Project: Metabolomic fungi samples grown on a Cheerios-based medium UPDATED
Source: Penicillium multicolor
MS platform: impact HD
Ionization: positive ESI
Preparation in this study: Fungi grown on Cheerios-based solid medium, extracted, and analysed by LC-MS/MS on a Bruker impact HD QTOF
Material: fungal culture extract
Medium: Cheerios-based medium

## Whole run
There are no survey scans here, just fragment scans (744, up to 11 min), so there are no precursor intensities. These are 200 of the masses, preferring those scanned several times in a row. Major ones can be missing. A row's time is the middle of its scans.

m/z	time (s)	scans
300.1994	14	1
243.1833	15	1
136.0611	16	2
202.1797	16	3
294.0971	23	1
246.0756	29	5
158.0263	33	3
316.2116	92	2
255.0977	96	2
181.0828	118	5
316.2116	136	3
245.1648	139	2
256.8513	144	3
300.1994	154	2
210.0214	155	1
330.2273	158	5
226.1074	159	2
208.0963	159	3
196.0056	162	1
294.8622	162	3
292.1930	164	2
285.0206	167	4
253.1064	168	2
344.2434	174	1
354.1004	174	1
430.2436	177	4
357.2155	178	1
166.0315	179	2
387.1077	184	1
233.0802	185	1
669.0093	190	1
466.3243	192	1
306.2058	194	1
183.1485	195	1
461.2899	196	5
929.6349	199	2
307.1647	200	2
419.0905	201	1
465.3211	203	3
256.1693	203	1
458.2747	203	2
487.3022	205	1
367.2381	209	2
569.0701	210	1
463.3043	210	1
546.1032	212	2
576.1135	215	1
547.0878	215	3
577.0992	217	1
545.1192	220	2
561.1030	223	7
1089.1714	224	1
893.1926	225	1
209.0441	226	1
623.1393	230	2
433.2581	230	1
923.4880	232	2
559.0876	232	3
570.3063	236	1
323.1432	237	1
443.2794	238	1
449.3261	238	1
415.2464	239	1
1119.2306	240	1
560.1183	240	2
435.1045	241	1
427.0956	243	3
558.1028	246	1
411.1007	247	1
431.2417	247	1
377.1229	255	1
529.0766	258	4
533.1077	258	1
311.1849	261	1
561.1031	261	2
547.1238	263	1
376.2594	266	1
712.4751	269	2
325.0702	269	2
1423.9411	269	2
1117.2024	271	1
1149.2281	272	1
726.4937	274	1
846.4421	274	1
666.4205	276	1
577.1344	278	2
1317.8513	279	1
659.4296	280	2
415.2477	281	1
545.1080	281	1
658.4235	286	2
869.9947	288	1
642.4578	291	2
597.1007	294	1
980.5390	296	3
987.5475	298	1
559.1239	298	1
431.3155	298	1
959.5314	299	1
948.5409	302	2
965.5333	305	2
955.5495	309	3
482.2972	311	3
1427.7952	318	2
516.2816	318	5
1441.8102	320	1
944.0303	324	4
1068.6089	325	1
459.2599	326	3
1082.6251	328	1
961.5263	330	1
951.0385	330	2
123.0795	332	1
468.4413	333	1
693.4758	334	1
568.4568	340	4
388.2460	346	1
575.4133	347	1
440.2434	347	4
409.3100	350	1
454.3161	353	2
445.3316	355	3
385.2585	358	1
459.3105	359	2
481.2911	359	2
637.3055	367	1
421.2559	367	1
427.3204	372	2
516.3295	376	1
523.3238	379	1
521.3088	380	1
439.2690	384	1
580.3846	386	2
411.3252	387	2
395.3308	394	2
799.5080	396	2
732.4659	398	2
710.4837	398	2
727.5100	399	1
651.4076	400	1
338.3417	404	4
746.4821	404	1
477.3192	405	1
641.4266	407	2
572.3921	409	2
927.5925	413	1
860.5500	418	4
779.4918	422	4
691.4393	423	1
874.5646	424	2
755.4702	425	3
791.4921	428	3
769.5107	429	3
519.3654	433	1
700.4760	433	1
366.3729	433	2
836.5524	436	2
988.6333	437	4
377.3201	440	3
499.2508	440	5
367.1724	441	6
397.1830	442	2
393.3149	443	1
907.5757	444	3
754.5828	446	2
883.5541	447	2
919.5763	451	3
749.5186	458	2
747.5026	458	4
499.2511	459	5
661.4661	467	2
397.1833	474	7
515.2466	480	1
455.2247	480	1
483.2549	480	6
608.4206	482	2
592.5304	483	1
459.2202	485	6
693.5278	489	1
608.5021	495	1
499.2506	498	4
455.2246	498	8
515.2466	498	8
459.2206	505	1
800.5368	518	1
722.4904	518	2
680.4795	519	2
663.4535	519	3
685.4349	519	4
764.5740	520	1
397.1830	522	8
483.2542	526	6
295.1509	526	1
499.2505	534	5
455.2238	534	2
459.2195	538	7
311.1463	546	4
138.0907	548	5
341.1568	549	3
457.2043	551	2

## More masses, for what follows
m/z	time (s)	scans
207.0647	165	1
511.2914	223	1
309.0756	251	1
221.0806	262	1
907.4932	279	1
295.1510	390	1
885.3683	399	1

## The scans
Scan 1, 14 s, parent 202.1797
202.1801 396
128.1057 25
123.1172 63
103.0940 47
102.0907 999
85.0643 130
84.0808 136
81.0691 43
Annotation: [M+H]+ of 4-Hydroxy-1-(2-hydroxyethyl)-2,2,6,6-tetramethylpiperidine (C11H23NO2); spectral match. CC1(C)CC(O)CC(C)(C)N1CCO.
Fragment ions: m/z 81.0691 C6H9+; m/z 84.0808 C5H10N+ tetrahydropyridinium (piperidine type); m/z 85.0643 C5H9O+; m/z 102.0907 C5H12NO+; m/z 123.1172 C9H15+; m/z 128.1057 C7H14NO+ (loss of C4H10O); m/z 202.1801 C11H24NO2+ precursor

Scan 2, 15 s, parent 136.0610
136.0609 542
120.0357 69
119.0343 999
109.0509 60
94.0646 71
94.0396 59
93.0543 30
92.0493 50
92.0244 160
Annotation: [M+H]+, C5H5N5, Nc1ncnc2[nH]cnc12, Adenine [level 2] Isomers are not excluded.
Fragment ions: m/z 92.0244 C4H2N3+ (loss of CH4N2); m/z 94.0396 C4H4N3+ (loss of CH2N2); m/z 109.0509 C4H5N4+ (loss of HCN); m/z 119.0343 C5H3N4+ (loss of NH3); m/z 136.0609 C5H6N5+ precursor

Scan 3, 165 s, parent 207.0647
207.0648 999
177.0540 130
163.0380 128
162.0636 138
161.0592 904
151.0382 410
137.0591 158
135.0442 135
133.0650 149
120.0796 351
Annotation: Putatively 7-hydroxy-3-(hydroxymethyl)-5-methylisochromen-1-one (C11H10O4, [M+H]+): c1c(O)cc(C)c2cc(CO)oc(=O)c12.
Fragment ions: m/z 133.0650 C9H9O+ (loss of C2H2O3); m/z 135.0442 C8H7O2+ (loss of C3H4O2); m/z 137.0591 C8H9O2+ (loss of C3H2O2); m/z 151.0382 C8H7O3+ (loss of C3H4O); m/z 161.0592 C10H9O2+ (loss of CH2O2); m/z 163.0380 C9H7O3+ (loss of C2H4O); m/z 177.0540 C10H9O3+ (loss of CH2O); m/z 207.0648 C11H11O4+ precursor

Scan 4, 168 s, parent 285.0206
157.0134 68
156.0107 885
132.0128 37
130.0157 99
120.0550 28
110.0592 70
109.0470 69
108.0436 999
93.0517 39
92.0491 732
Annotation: Level 2: Sulfachloropyridazine | C10H9ClN4O2S | [M+H]+ | Nc1ccc(S(=O)(=O)Nc2ccc(Cl)nn2)cc1 Regioisomers cannot be ruled out by MS2.
Fragment ions: m/z 92.0491 C6H6N+; m/z 108.0436 C6H6NO+; m/z 110.0592 C6H8NO+; m/z 120.0550 C6H6N3+; m/z 130.0157 C4H5ClN3+; m/z 156.0107 C6H6NO2S+

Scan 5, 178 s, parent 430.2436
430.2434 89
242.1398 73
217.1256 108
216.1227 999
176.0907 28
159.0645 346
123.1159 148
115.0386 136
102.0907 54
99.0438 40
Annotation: Likely COC(=O)CCC(=O)OCCN1C(C)(C)CC(OC(=O)CCC(=O)OC)CC1(C)C (C21H35NO8, [M+H]+). (p = 0.78). Likely class: Carboxylic acids and derivatives.
Structure candidates for C21H35NO8 [M+H]+, most likely first: COC(=O)CCC(=O)OCCN1C(C)(C)CC(OC(=O)CCC(=O)OC)CC1(C)C 0.78; something else 0.22
Fragment ions: m/z 102.0907 C5H12NO+; m/z 115.0386 C5H7O3+; m/z 123.1159 C9H15+; m/z 159.0645 C7H11O4+; m/z 216.1227 C10H18NO4+; m/z 430.2434 C21H36NO8+ precursor

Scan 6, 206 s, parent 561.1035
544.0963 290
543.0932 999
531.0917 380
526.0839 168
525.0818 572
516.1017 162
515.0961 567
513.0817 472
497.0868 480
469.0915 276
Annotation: Ion C29H21O12+, likely [M+H]+ of C29H20O12; structure open.

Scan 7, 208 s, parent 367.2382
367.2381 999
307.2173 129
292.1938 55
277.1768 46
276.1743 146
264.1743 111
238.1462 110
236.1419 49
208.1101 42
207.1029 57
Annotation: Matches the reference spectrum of Fumigaclavine C. Formula C23H30N2O2, ion [M+H]+, structure C=CC(C)(C)c1[nH]c2cccc3c2c1CC1C3C(OC(C)=O)C(C)CN1C. No standard was run, so an isomer is possible.
Fragment ions: m/z 207.1029 C15H13N+•; m/z 236.1419 C17H18N+; m/z 238.1462 C16H18N2+•; m/z 264.1743 C19H22N+; m/z 276.1743 C20H22N+ (loss of C3H9NO2); m/z 367.2381 C23H31N2O2+ precursor

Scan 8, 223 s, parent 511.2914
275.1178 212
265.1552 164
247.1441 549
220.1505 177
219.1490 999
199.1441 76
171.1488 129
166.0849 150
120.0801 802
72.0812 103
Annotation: [M+H]+ of C28H38N4O5; a weak lead is Bilaid A, CC(C)C(NC(=O)C(N)Cc1ccccc1)C(=O)NC(C(=O)NC(Cc1ccccc1)C(=O)O)C(C)C or something close to it. (p = 0.69).
Fragment ions: m/z 72.0812 C4H10N+; m/z 120.0801 C8H10N+; m/z 166.0849 C9H12NO2+; m/z 171.1488 C9H19N2O+; m/z 199.1441 C10H19N2O2+; m/z 219.1490 C13H19N2O+; m/z 247.1441 C14H19N2O2+; m/z 265.1552 C17H19N3+•; m/z 275.1178 C18H15N2O+

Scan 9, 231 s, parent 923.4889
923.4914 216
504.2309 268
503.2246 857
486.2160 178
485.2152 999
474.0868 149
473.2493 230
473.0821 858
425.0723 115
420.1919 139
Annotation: Likely CC(O)CCCC=CC=CC(=O)CCCCCCCC(=O)NC(CCC(N)=O)C(=O)NC1C(O)=NCCC(O)=NC(Cc2c[nH]c3ccccc23)C(O)=NC(CO)C(O)=NCC(=O)OC1C (C46H66N8O12, [M+H]+). (p = 0.71).
Structure candidates for C46H66N8O12 [M+H]+, most likely first: CC(O)CCCC=CC=CC(=O)CCCCCCCC(=O)NC(CCC(N)=O)C(=O)NC1C(O)=NCCC(O)=NC(Cc2c[nH]c3ccccc23)C(O)=NC(CO)C(O)=NCC(=O)OC1C 0.71; something else 0.29

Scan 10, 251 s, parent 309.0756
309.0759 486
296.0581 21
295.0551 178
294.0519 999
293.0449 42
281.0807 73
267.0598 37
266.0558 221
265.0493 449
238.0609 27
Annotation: [M+H]+ of C18H12O5; a weak lead is COc1cc2c(c3oc4ccccc4c(=O)c13)C1C=COC1O2 or something close to it. (p = 0.57). Likely class: Benzopyrans.
Fragment ions: m/z 265.0493 C16H9O4+ (loss of C2H4O); m/z 266.0558 C16H10O4+•; m/z 281.0807 C17H13O4+ (loss of CO); m/z 294.0519 C17H10O5+•; m/z 309.0759 C18H13O5+ precursor

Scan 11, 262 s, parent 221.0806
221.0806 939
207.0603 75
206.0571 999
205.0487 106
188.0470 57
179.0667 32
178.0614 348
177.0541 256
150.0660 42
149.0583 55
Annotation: [M+H]+ of C12H12O4. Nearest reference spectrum Eugenitin, COc1cc2oc(C)cc(=O)c2c(O)c1C; the fit is partial, so an isomer is as likely.
Fragment ions: m/z 149.0583 C9H9O2+ (loss of C3H4O2); m/z 177.0541 C10H9O3+ (loss of C2H4O); m/z 178.0614 C10H10O3+•; m/z 205.0487 C11H9O4+ (loss of CH4); m/z 206.0571 C11H10O4+•; m/z 221.0806 C12H13O4+ precursor

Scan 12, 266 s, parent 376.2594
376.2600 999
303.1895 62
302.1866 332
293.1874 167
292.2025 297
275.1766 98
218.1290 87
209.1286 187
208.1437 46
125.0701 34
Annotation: Likely CC(C)(C)C(=O)Nc1cc(NC(=O)C(C)(C)C)cc(NC(=O)C(C)(C)C)c1 (C21H33N3O3, [M+H]+). (p = 0.71). Likely class: Benzene and substituted derivatives.
Structure candidates for C21H33N3O3 [M+H]+, most likely first: CC(C)(C)C(=O)Nc1cc(NC(=O)C(C)(C)C)cc(NC(=O)C(C)(C)C)c1 0.71; something else 0.29
Fragment ions: m/z 125.0701 C6H9N2O+; m/z 208.1437 C11H18N3O+; m/z 218.1290 C14H18O2+•; m/z 292.2025 C18H28O3+•; m/z 293.1874 C19H23N3+•; m/z 302.1866 C19H26O3+•; m/z 376.2600 C21H34N3O3+ precursor

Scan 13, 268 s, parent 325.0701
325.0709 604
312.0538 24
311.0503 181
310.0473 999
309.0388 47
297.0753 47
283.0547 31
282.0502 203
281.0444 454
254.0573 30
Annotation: [M+H]+ of Sterigmatocystin (C18H12O6); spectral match. COc1cc2c(c3oc4cccc(O)c4c(=O)c13)C1C=COC1O2 Isomers are not excluded.
Fragment ions: m/z 281.0444 C16H9O5+ (loss of C2H4O); m/z 297.0753 C17H13O5+ (loss of CO); m/z 309.0388 C17H9O6+ (loss of CH4); m/z 325.0709 C18H13O6+ precursor

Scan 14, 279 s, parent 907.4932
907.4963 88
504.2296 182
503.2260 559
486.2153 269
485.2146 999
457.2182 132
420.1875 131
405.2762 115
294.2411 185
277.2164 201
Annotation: [M+H]+ of C46H66N8O11; probably Aselacin C, CCCCCC=CC=CC(=O)CCCCCCCC(=O)NC(CCC(N)=O)C(=O)NC1C(=O)NCCC(=O)NC(Cc2c[nH]c3ccccc23)C(=O)NC(CO)C(=O)NCC(=O)OC1C or a near isomer. (p = 0.73).
Fragment ions: m/z 294.2411 C18H32NO2+; m/z 405.2762 C28H37O2+; m/z 907.4963 C46H67N8O11+ precursor

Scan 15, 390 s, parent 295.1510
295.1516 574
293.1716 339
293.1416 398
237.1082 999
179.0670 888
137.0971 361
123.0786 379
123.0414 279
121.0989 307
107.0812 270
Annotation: [M+H]+ of C12H18N6O3; best candidate, uncertain: Puromycin aminonucleoside, CN(C)c1ncnc2c1ncn2C1OC(CO)C(N)C1O. The call may need more than this one scan. (p = 0.54).
Structure candidates for C12H18N6O3 [M+H]+, most likely first: Puromycin aminonucleoside, CN(C)c1ncnc2c1ncn2C1OC(CO)C(N)C1O 0.54; CN(C)c1ncnc2c1ncn2C1OC(CO)C(O)C1N 0.04; something else 0.42
Fragment ions: m/z 107.0812 C3H11N2O2+; m/z 179.0670 C6H7N6O+; m/z 237.1082 C9H13N6O2+ (loss of C3H6O); m/z 295.1516 C12H19N6O3+ precursor

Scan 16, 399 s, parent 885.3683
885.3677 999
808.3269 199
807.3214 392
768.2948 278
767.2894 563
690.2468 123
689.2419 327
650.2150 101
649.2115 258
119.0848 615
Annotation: [M+H]+ of C53H58O8P2; best candidate, uncertain: CC(C)(c1ccccc1)c1ccc(OP2(=O)OCC3(CO2)COP(=O)(Oc2ccc(C(C)(C)c4ccccc4)cc2C(C)(C)c2ccccc2)OC3)c(C(C)(C)c2ccccc2)c1. (p = 0.55).
Structure candidates for C53H58O8P2 [M+H]+, most likely first: CC(C)(c1ccccc1)c1ccc(OP2(=O)OCC3(CO2)COP(=O)(Oc2ccc(C(C)(C)c4ccccc4)cc2C(C)(C)c2ccccc2)OC3)c(C(C)(C)c2ccccc2)c1 0.55; something else 0.45
Fragment ions: m/z 119.0848 C9H11+; m/z 808.3269 C47H54O8P2+•; m/z 885.3677 C53H59O8P2+ precursor

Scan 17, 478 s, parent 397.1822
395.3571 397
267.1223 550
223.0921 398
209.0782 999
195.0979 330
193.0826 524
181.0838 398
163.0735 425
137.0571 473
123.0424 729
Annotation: Ion C18H30NaO8+, likely [M+Na]+ of C18H30O8; structure open. (p = 0.86).
Fragment ions: m/z 137.0571 C6H10NaO2+; m/z 181.0838 C8H14NaO3+; m/z 193.0826 C9H14NaO3+; m/z 195.0979 C9H16NaO3+; m/z 209.0782 C9H14NaO4+; m/z 267.1223 C14H19O5+

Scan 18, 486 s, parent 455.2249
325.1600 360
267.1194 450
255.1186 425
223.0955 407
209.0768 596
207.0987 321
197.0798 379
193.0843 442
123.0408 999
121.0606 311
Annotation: Ion C21H36NaO9+, likely [M+Na]+ of C21H36O9; structure open. (p = 0.87).
Fragment ions: m/z 193.0843 C11H13O3+; m/z 197.0798 C10H13O4+; m/z 207.0987 C10H16NaO3+; m/z 209.0768 C9H14NaO4+; m/z 223.0955 C12H15O4+; m/z 255.1186 C11H20NaO5+; m/z 267.1194 C12H20NaO5+; m/z 325.1600 C15H26NaO6+

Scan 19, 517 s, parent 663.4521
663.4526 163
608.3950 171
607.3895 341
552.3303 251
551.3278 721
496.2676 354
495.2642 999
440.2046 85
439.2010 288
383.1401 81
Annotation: [M+H]+ of Tris(2,4-di-tert-butylphenyl)phosphate (C42H63O4P); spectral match. CC(C)(C)c1ccc(OP(=O)(Oc2ccc(C(C)(C)C)cc2C(C)(C)C)Oc2ccc(C(C)(C)C)cc2C(C)(C)C)c(C(C)(C)C)c1 No standard was run, so an isomer is possible.
Fragment ions: m/z 383.1401 C22H24O4P+; m/z 439.2010 C26H32O4P+; m/z 495.2642 C30H40O4P+; m/z 551.3278 C34H48O4P+; m/z 607.3895 C38H56O4P+ (loss of C4H8); m/z 608.3950 C38H57O4P+•; m/z 663.4526 C42H64O4P+ precursor

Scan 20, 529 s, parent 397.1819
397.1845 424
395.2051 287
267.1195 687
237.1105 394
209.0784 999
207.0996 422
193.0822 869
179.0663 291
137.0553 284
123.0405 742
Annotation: Ion C18H30NaO8+, likely [M+Na]+ of C18H30O8; structure open. This scan alone may not settle the call. (p = 0.84).
Fragment ions: m/z 179.0663 C8H12NaO3+; m/z 193.0822 C9H14NaO3+; m/z 209.0784 C9H14NaO4+; m/z 237.1105 C13H17O4+; m/z 267.1195 C12H20NaO5+; m/z 397.1845 C18H30NaO8+ precursor

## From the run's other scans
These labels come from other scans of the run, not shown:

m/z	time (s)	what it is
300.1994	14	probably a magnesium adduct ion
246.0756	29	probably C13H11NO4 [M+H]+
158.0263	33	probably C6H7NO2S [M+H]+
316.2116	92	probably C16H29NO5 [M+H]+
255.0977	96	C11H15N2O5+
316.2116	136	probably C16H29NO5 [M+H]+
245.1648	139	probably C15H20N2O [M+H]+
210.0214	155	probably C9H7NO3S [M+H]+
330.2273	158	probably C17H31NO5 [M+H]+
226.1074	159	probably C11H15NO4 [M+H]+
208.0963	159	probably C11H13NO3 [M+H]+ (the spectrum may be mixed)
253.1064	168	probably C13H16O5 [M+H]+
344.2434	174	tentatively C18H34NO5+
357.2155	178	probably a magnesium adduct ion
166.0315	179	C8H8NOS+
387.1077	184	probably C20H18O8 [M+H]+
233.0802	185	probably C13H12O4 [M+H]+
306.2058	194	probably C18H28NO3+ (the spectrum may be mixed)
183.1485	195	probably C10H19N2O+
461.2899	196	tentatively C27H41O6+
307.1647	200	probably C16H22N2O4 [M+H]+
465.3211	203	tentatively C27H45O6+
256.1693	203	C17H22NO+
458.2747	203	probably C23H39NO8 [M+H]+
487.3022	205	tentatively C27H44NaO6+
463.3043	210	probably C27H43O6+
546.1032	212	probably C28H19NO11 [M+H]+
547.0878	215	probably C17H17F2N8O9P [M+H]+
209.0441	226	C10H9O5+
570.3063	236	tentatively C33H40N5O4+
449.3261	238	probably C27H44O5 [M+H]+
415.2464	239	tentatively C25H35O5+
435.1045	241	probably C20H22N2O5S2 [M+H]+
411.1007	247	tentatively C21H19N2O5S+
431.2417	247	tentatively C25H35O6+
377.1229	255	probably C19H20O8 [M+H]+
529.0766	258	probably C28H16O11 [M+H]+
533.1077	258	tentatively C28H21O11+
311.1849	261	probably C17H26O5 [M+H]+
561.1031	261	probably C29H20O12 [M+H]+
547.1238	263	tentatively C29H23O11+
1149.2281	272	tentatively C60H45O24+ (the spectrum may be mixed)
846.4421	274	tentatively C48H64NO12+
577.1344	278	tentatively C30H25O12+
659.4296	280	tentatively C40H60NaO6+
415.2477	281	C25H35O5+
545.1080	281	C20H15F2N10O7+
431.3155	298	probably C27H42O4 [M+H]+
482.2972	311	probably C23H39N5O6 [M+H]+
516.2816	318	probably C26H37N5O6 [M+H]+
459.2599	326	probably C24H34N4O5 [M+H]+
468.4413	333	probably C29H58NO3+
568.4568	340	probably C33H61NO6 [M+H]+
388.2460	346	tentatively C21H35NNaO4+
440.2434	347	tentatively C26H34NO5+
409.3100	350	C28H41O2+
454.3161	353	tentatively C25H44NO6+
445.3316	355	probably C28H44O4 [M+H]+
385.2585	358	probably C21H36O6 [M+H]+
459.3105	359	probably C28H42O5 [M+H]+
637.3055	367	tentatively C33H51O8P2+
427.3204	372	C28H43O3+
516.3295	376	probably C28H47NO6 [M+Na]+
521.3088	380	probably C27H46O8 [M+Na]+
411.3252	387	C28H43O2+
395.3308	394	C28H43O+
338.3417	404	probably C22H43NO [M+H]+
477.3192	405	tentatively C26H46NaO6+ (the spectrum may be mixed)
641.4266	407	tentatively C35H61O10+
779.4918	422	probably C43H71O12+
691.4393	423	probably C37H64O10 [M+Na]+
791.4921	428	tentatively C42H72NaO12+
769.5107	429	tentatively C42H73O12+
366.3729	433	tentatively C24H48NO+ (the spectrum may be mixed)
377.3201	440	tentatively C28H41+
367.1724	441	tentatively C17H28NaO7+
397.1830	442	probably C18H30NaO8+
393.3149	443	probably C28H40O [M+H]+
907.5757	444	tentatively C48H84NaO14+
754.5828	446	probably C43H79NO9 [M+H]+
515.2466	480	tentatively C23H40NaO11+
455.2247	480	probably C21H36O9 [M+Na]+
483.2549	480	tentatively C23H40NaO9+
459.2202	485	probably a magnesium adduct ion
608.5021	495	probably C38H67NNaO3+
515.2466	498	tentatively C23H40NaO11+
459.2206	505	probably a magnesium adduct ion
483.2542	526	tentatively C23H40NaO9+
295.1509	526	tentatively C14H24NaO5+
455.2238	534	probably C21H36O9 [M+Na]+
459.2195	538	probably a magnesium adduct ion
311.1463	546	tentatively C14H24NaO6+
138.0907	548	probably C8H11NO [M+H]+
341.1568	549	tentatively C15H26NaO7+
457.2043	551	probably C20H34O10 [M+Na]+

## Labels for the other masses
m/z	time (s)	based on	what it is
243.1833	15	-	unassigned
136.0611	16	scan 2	putatively Adenine, C5H5N5 [M+H]+
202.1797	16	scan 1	putatively 4-Hydroxy-1-(2-hydroxyethyl)-2,2,6,6-tetramethylpiperidine, C11H23NO2 [M+H]+, usually a lab contaminant
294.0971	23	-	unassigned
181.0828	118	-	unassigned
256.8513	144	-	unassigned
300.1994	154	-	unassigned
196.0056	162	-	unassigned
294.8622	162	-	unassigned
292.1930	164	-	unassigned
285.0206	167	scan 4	putatively Sulfachloropyridazine, C10H9ClN4O2S [M+H]+, often an added standard
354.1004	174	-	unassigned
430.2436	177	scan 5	likely COC(=O)CCC(=O)OCCN1C(C)(C)CC(OC(=O)CCC(=O)OC)CC1(C)C, C21H35NO8 [M+H]+, usually a lab contaminant
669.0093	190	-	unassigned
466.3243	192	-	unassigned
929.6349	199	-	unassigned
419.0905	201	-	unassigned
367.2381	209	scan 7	putatively Fumigaclavine C, C23H30N2O2 [M+H]+
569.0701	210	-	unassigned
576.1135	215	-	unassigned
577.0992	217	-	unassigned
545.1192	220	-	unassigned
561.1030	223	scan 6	probably C29H20O12 [M+H]+
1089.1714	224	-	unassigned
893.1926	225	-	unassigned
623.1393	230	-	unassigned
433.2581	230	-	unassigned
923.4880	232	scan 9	likely CC(O)CCCC=CC=CC(=O)CCCCCCCC(=O)NC(CCC(N)=O)C(=O)NC1C(O)=NCCC(O)=NC(Cc2c[nH]c3ccccc23)C(O)=NC(CO)C(O)=NCC(=O)OC1C, C46H66N8O12 [M+H]+
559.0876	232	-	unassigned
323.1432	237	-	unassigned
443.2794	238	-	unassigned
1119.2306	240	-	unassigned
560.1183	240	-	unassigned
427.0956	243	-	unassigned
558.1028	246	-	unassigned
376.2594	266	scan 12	likely CC(C)(C)C(=O)Nc1cc(NC(=O)C(C)(C)C)cc(NC(=O)C(C)(C)C)c1, C21H33N3O3 [M+H]+, usually a lab contaminant
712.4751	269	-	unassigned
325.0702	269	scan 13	putatively Sterigmatocystin, C18H12O6 [M+H]+
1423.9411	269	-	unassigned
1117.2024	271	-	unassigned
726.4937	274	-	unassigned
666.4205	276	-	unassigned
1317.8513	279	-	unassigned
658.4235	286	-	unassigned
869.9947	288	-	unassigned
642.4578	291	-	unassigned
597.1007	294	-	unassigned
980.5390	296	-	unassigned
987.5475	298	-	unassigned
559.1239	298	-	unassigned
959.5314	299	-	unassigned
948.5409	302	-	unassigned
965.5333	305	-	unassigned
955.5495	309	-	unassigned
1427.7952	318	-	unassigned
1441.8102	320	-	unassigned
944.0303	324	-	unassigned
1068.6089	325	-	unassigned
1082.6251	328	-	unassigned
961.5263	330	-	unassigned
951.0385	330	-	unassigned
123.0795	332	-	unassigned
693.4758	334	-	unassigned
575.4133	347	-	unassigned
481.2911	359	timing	probably [M+Na]+ of the molecule that gives 459.3105 (C28H42O5)
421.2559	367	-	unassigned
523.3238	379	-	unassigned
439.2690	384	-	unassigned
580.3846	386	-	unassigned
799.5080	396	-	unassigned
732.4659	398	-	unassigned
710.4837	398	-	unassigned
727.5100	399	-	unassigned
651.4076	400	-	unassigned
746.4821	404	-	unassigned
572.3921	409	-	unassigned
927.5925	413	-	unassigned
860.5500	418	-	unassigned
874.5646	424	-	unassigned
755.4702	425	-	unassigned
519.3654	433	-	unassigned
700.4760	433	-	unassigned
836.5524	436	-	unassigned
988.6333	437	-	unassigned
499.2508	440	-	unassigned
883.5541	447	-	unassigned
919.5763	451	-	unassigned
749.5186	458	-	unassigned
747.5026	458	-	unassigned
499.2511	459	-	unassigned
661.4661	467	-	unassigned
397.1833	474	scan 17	probably C18H30O8 [M+Na]+
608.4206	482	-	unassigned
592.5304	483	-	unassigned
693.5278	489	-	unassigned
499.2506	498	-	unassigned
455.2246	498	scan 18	probably C21H36O9 [M+Na]+
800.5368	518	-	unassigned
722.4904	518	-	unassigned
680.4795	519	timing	probably [M+NH4]+ of the molecule that gives 663.4535 (putatively Tris(2,4-di-tert-butylphenyl)phosphate), usually a lab contaminant
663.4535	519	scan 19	putatively Tris(2,4-di-tert-butylphenyl)phosphate, C42H63O4P [M+H]+, usually a lab contaminant
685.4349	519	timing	probably [M+Na]+ of the molecule that gives 663.4535 (putatively Tris(2,4-di-tert-butylphenyl)phosphate), usually a lab contaminant
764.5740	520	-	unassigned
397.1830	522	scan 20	probably C18H30O8 [M+Na]+
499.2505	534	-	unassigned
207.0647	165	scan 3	putatively 7-hydroxy-3-(hydroxymethyl)-5-methylisochromen-1-one, C11H10O4 [M+H]+
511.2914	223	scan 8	tentatively Bilaid A or an isomer, C28H38N4O5 [M+H]+
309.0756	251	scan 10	tentatively COc1cc2c(c3oc4ccccc4c(=O)c13)C1C=COC1O2 or an isomer, C18H12O5 [M+H]+
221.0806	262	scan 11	tentatively Eugenitin or an isomer, C12H12O4 [M+H]+
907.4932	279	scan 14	likely Aselacin C or an isomer, C46H66N8O11 [M+H]+
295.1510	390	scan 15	tentatively Puromycin aminonucleoside, C12H18N6O3 [M+H]+
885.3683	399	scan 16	tentatively CC(C)(c1ccccc1)c1ccc(OP2(=O)OCC3(CO2)COP(=O)(Oc2ccc(C(C)(C)c4ccccc4)cc2C(C)(C)c2ccccc2)OC3)c(C(C)(C)c2ccccc2)c1, C53H58O8P2 [M+H]+, usually a lab contaminant

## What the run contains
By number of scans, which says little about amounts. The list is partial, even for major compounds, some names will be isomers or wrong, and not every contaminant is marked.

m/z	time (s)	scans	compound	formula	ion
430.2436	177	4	likely COC(=O)CCC(=O)OCCN1C(C)(C)CC(OC(=O)CCC(=O)OC)CC1(C)C, usually a lab contaminant	C21H35NO8	[M+H]+
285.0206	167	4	putatively Sulfachloropyridazine, often an added standard	C10H9ClN4O2S	[M+H]+
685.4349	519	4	putatively Tris(2,4-di-tert-butylphenyl)phosphate, usually a lab contaminant	C42H63O4P	probably [M+Na]+
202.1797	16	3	putatively 4-Hydroxy-1-(2-hydroxyethyl)-2,2,6,6-tetramethylpiperidine, usually a lab contaminant	C11H23NO2	[M+H]+
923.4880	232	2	likely CC(O)CCCC=CC=CC(=O)CCCCCCCC(=O)NC(CCC(N)=O)C(=O)NC1C(O)=NCCC(O)=NC(Cc2c[nH]c3ccccc23)C(O)=NC(CO)C(O)=NCC(=O)OC1C	C46H66N8O12	[M+H]+
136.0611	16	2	putatively Adenine	C5H5N5	[M+H]+
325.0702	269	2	putatively Sterigmatocystin	C18H12O6	[M+H]+
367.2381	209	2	putatively Fumigaclavine C	C23H30N2O2	[M+H]+
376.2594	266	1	likely CC(C)(C)C(=O)Nc1cc(NC(=O)C(C)(C)C)cc(NC(=O)C(C)(C)C)c1, usually a lab contaminant	C21H33N3O3	[M+H]+
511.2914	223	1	tentatively Bilaid A or an isomer	C28H38N4O5	[M+H]+
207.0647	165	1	putatively 7-hydroxy-3-(hydroxymethyl)-5-methylisochromen-1-one	C11H10O4	[M+H]+
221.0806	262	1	tentatively Eugenitin or an isomer	C12H12O4	[M+H]+
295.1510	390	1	tentatively Puromycin aminonucleoside	C12H18N6O3	[M+H]+
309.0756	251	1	tentatively COc1cc2c(c3oc4ccccc4c(=O)c13)C1C=COC1O2 or an isomer	C18H12O5	[M+H]+
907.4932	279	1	likely Aselacin C or an isomer	C46H66N8O11	[M+H]+
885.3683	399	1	tentatively CC(C)(c1ccccc1)c1ccc(OP2(=O)OCC3(CO2)COP(=O)(Oc2ccc(C(C)(C)c4ccccc4)cc2C(C)(C)c2ccccc2)OC3)c(C(C)(C)c2ccccc2)c1, usually a lab contaminant	C53H58O8P2	[M+H]+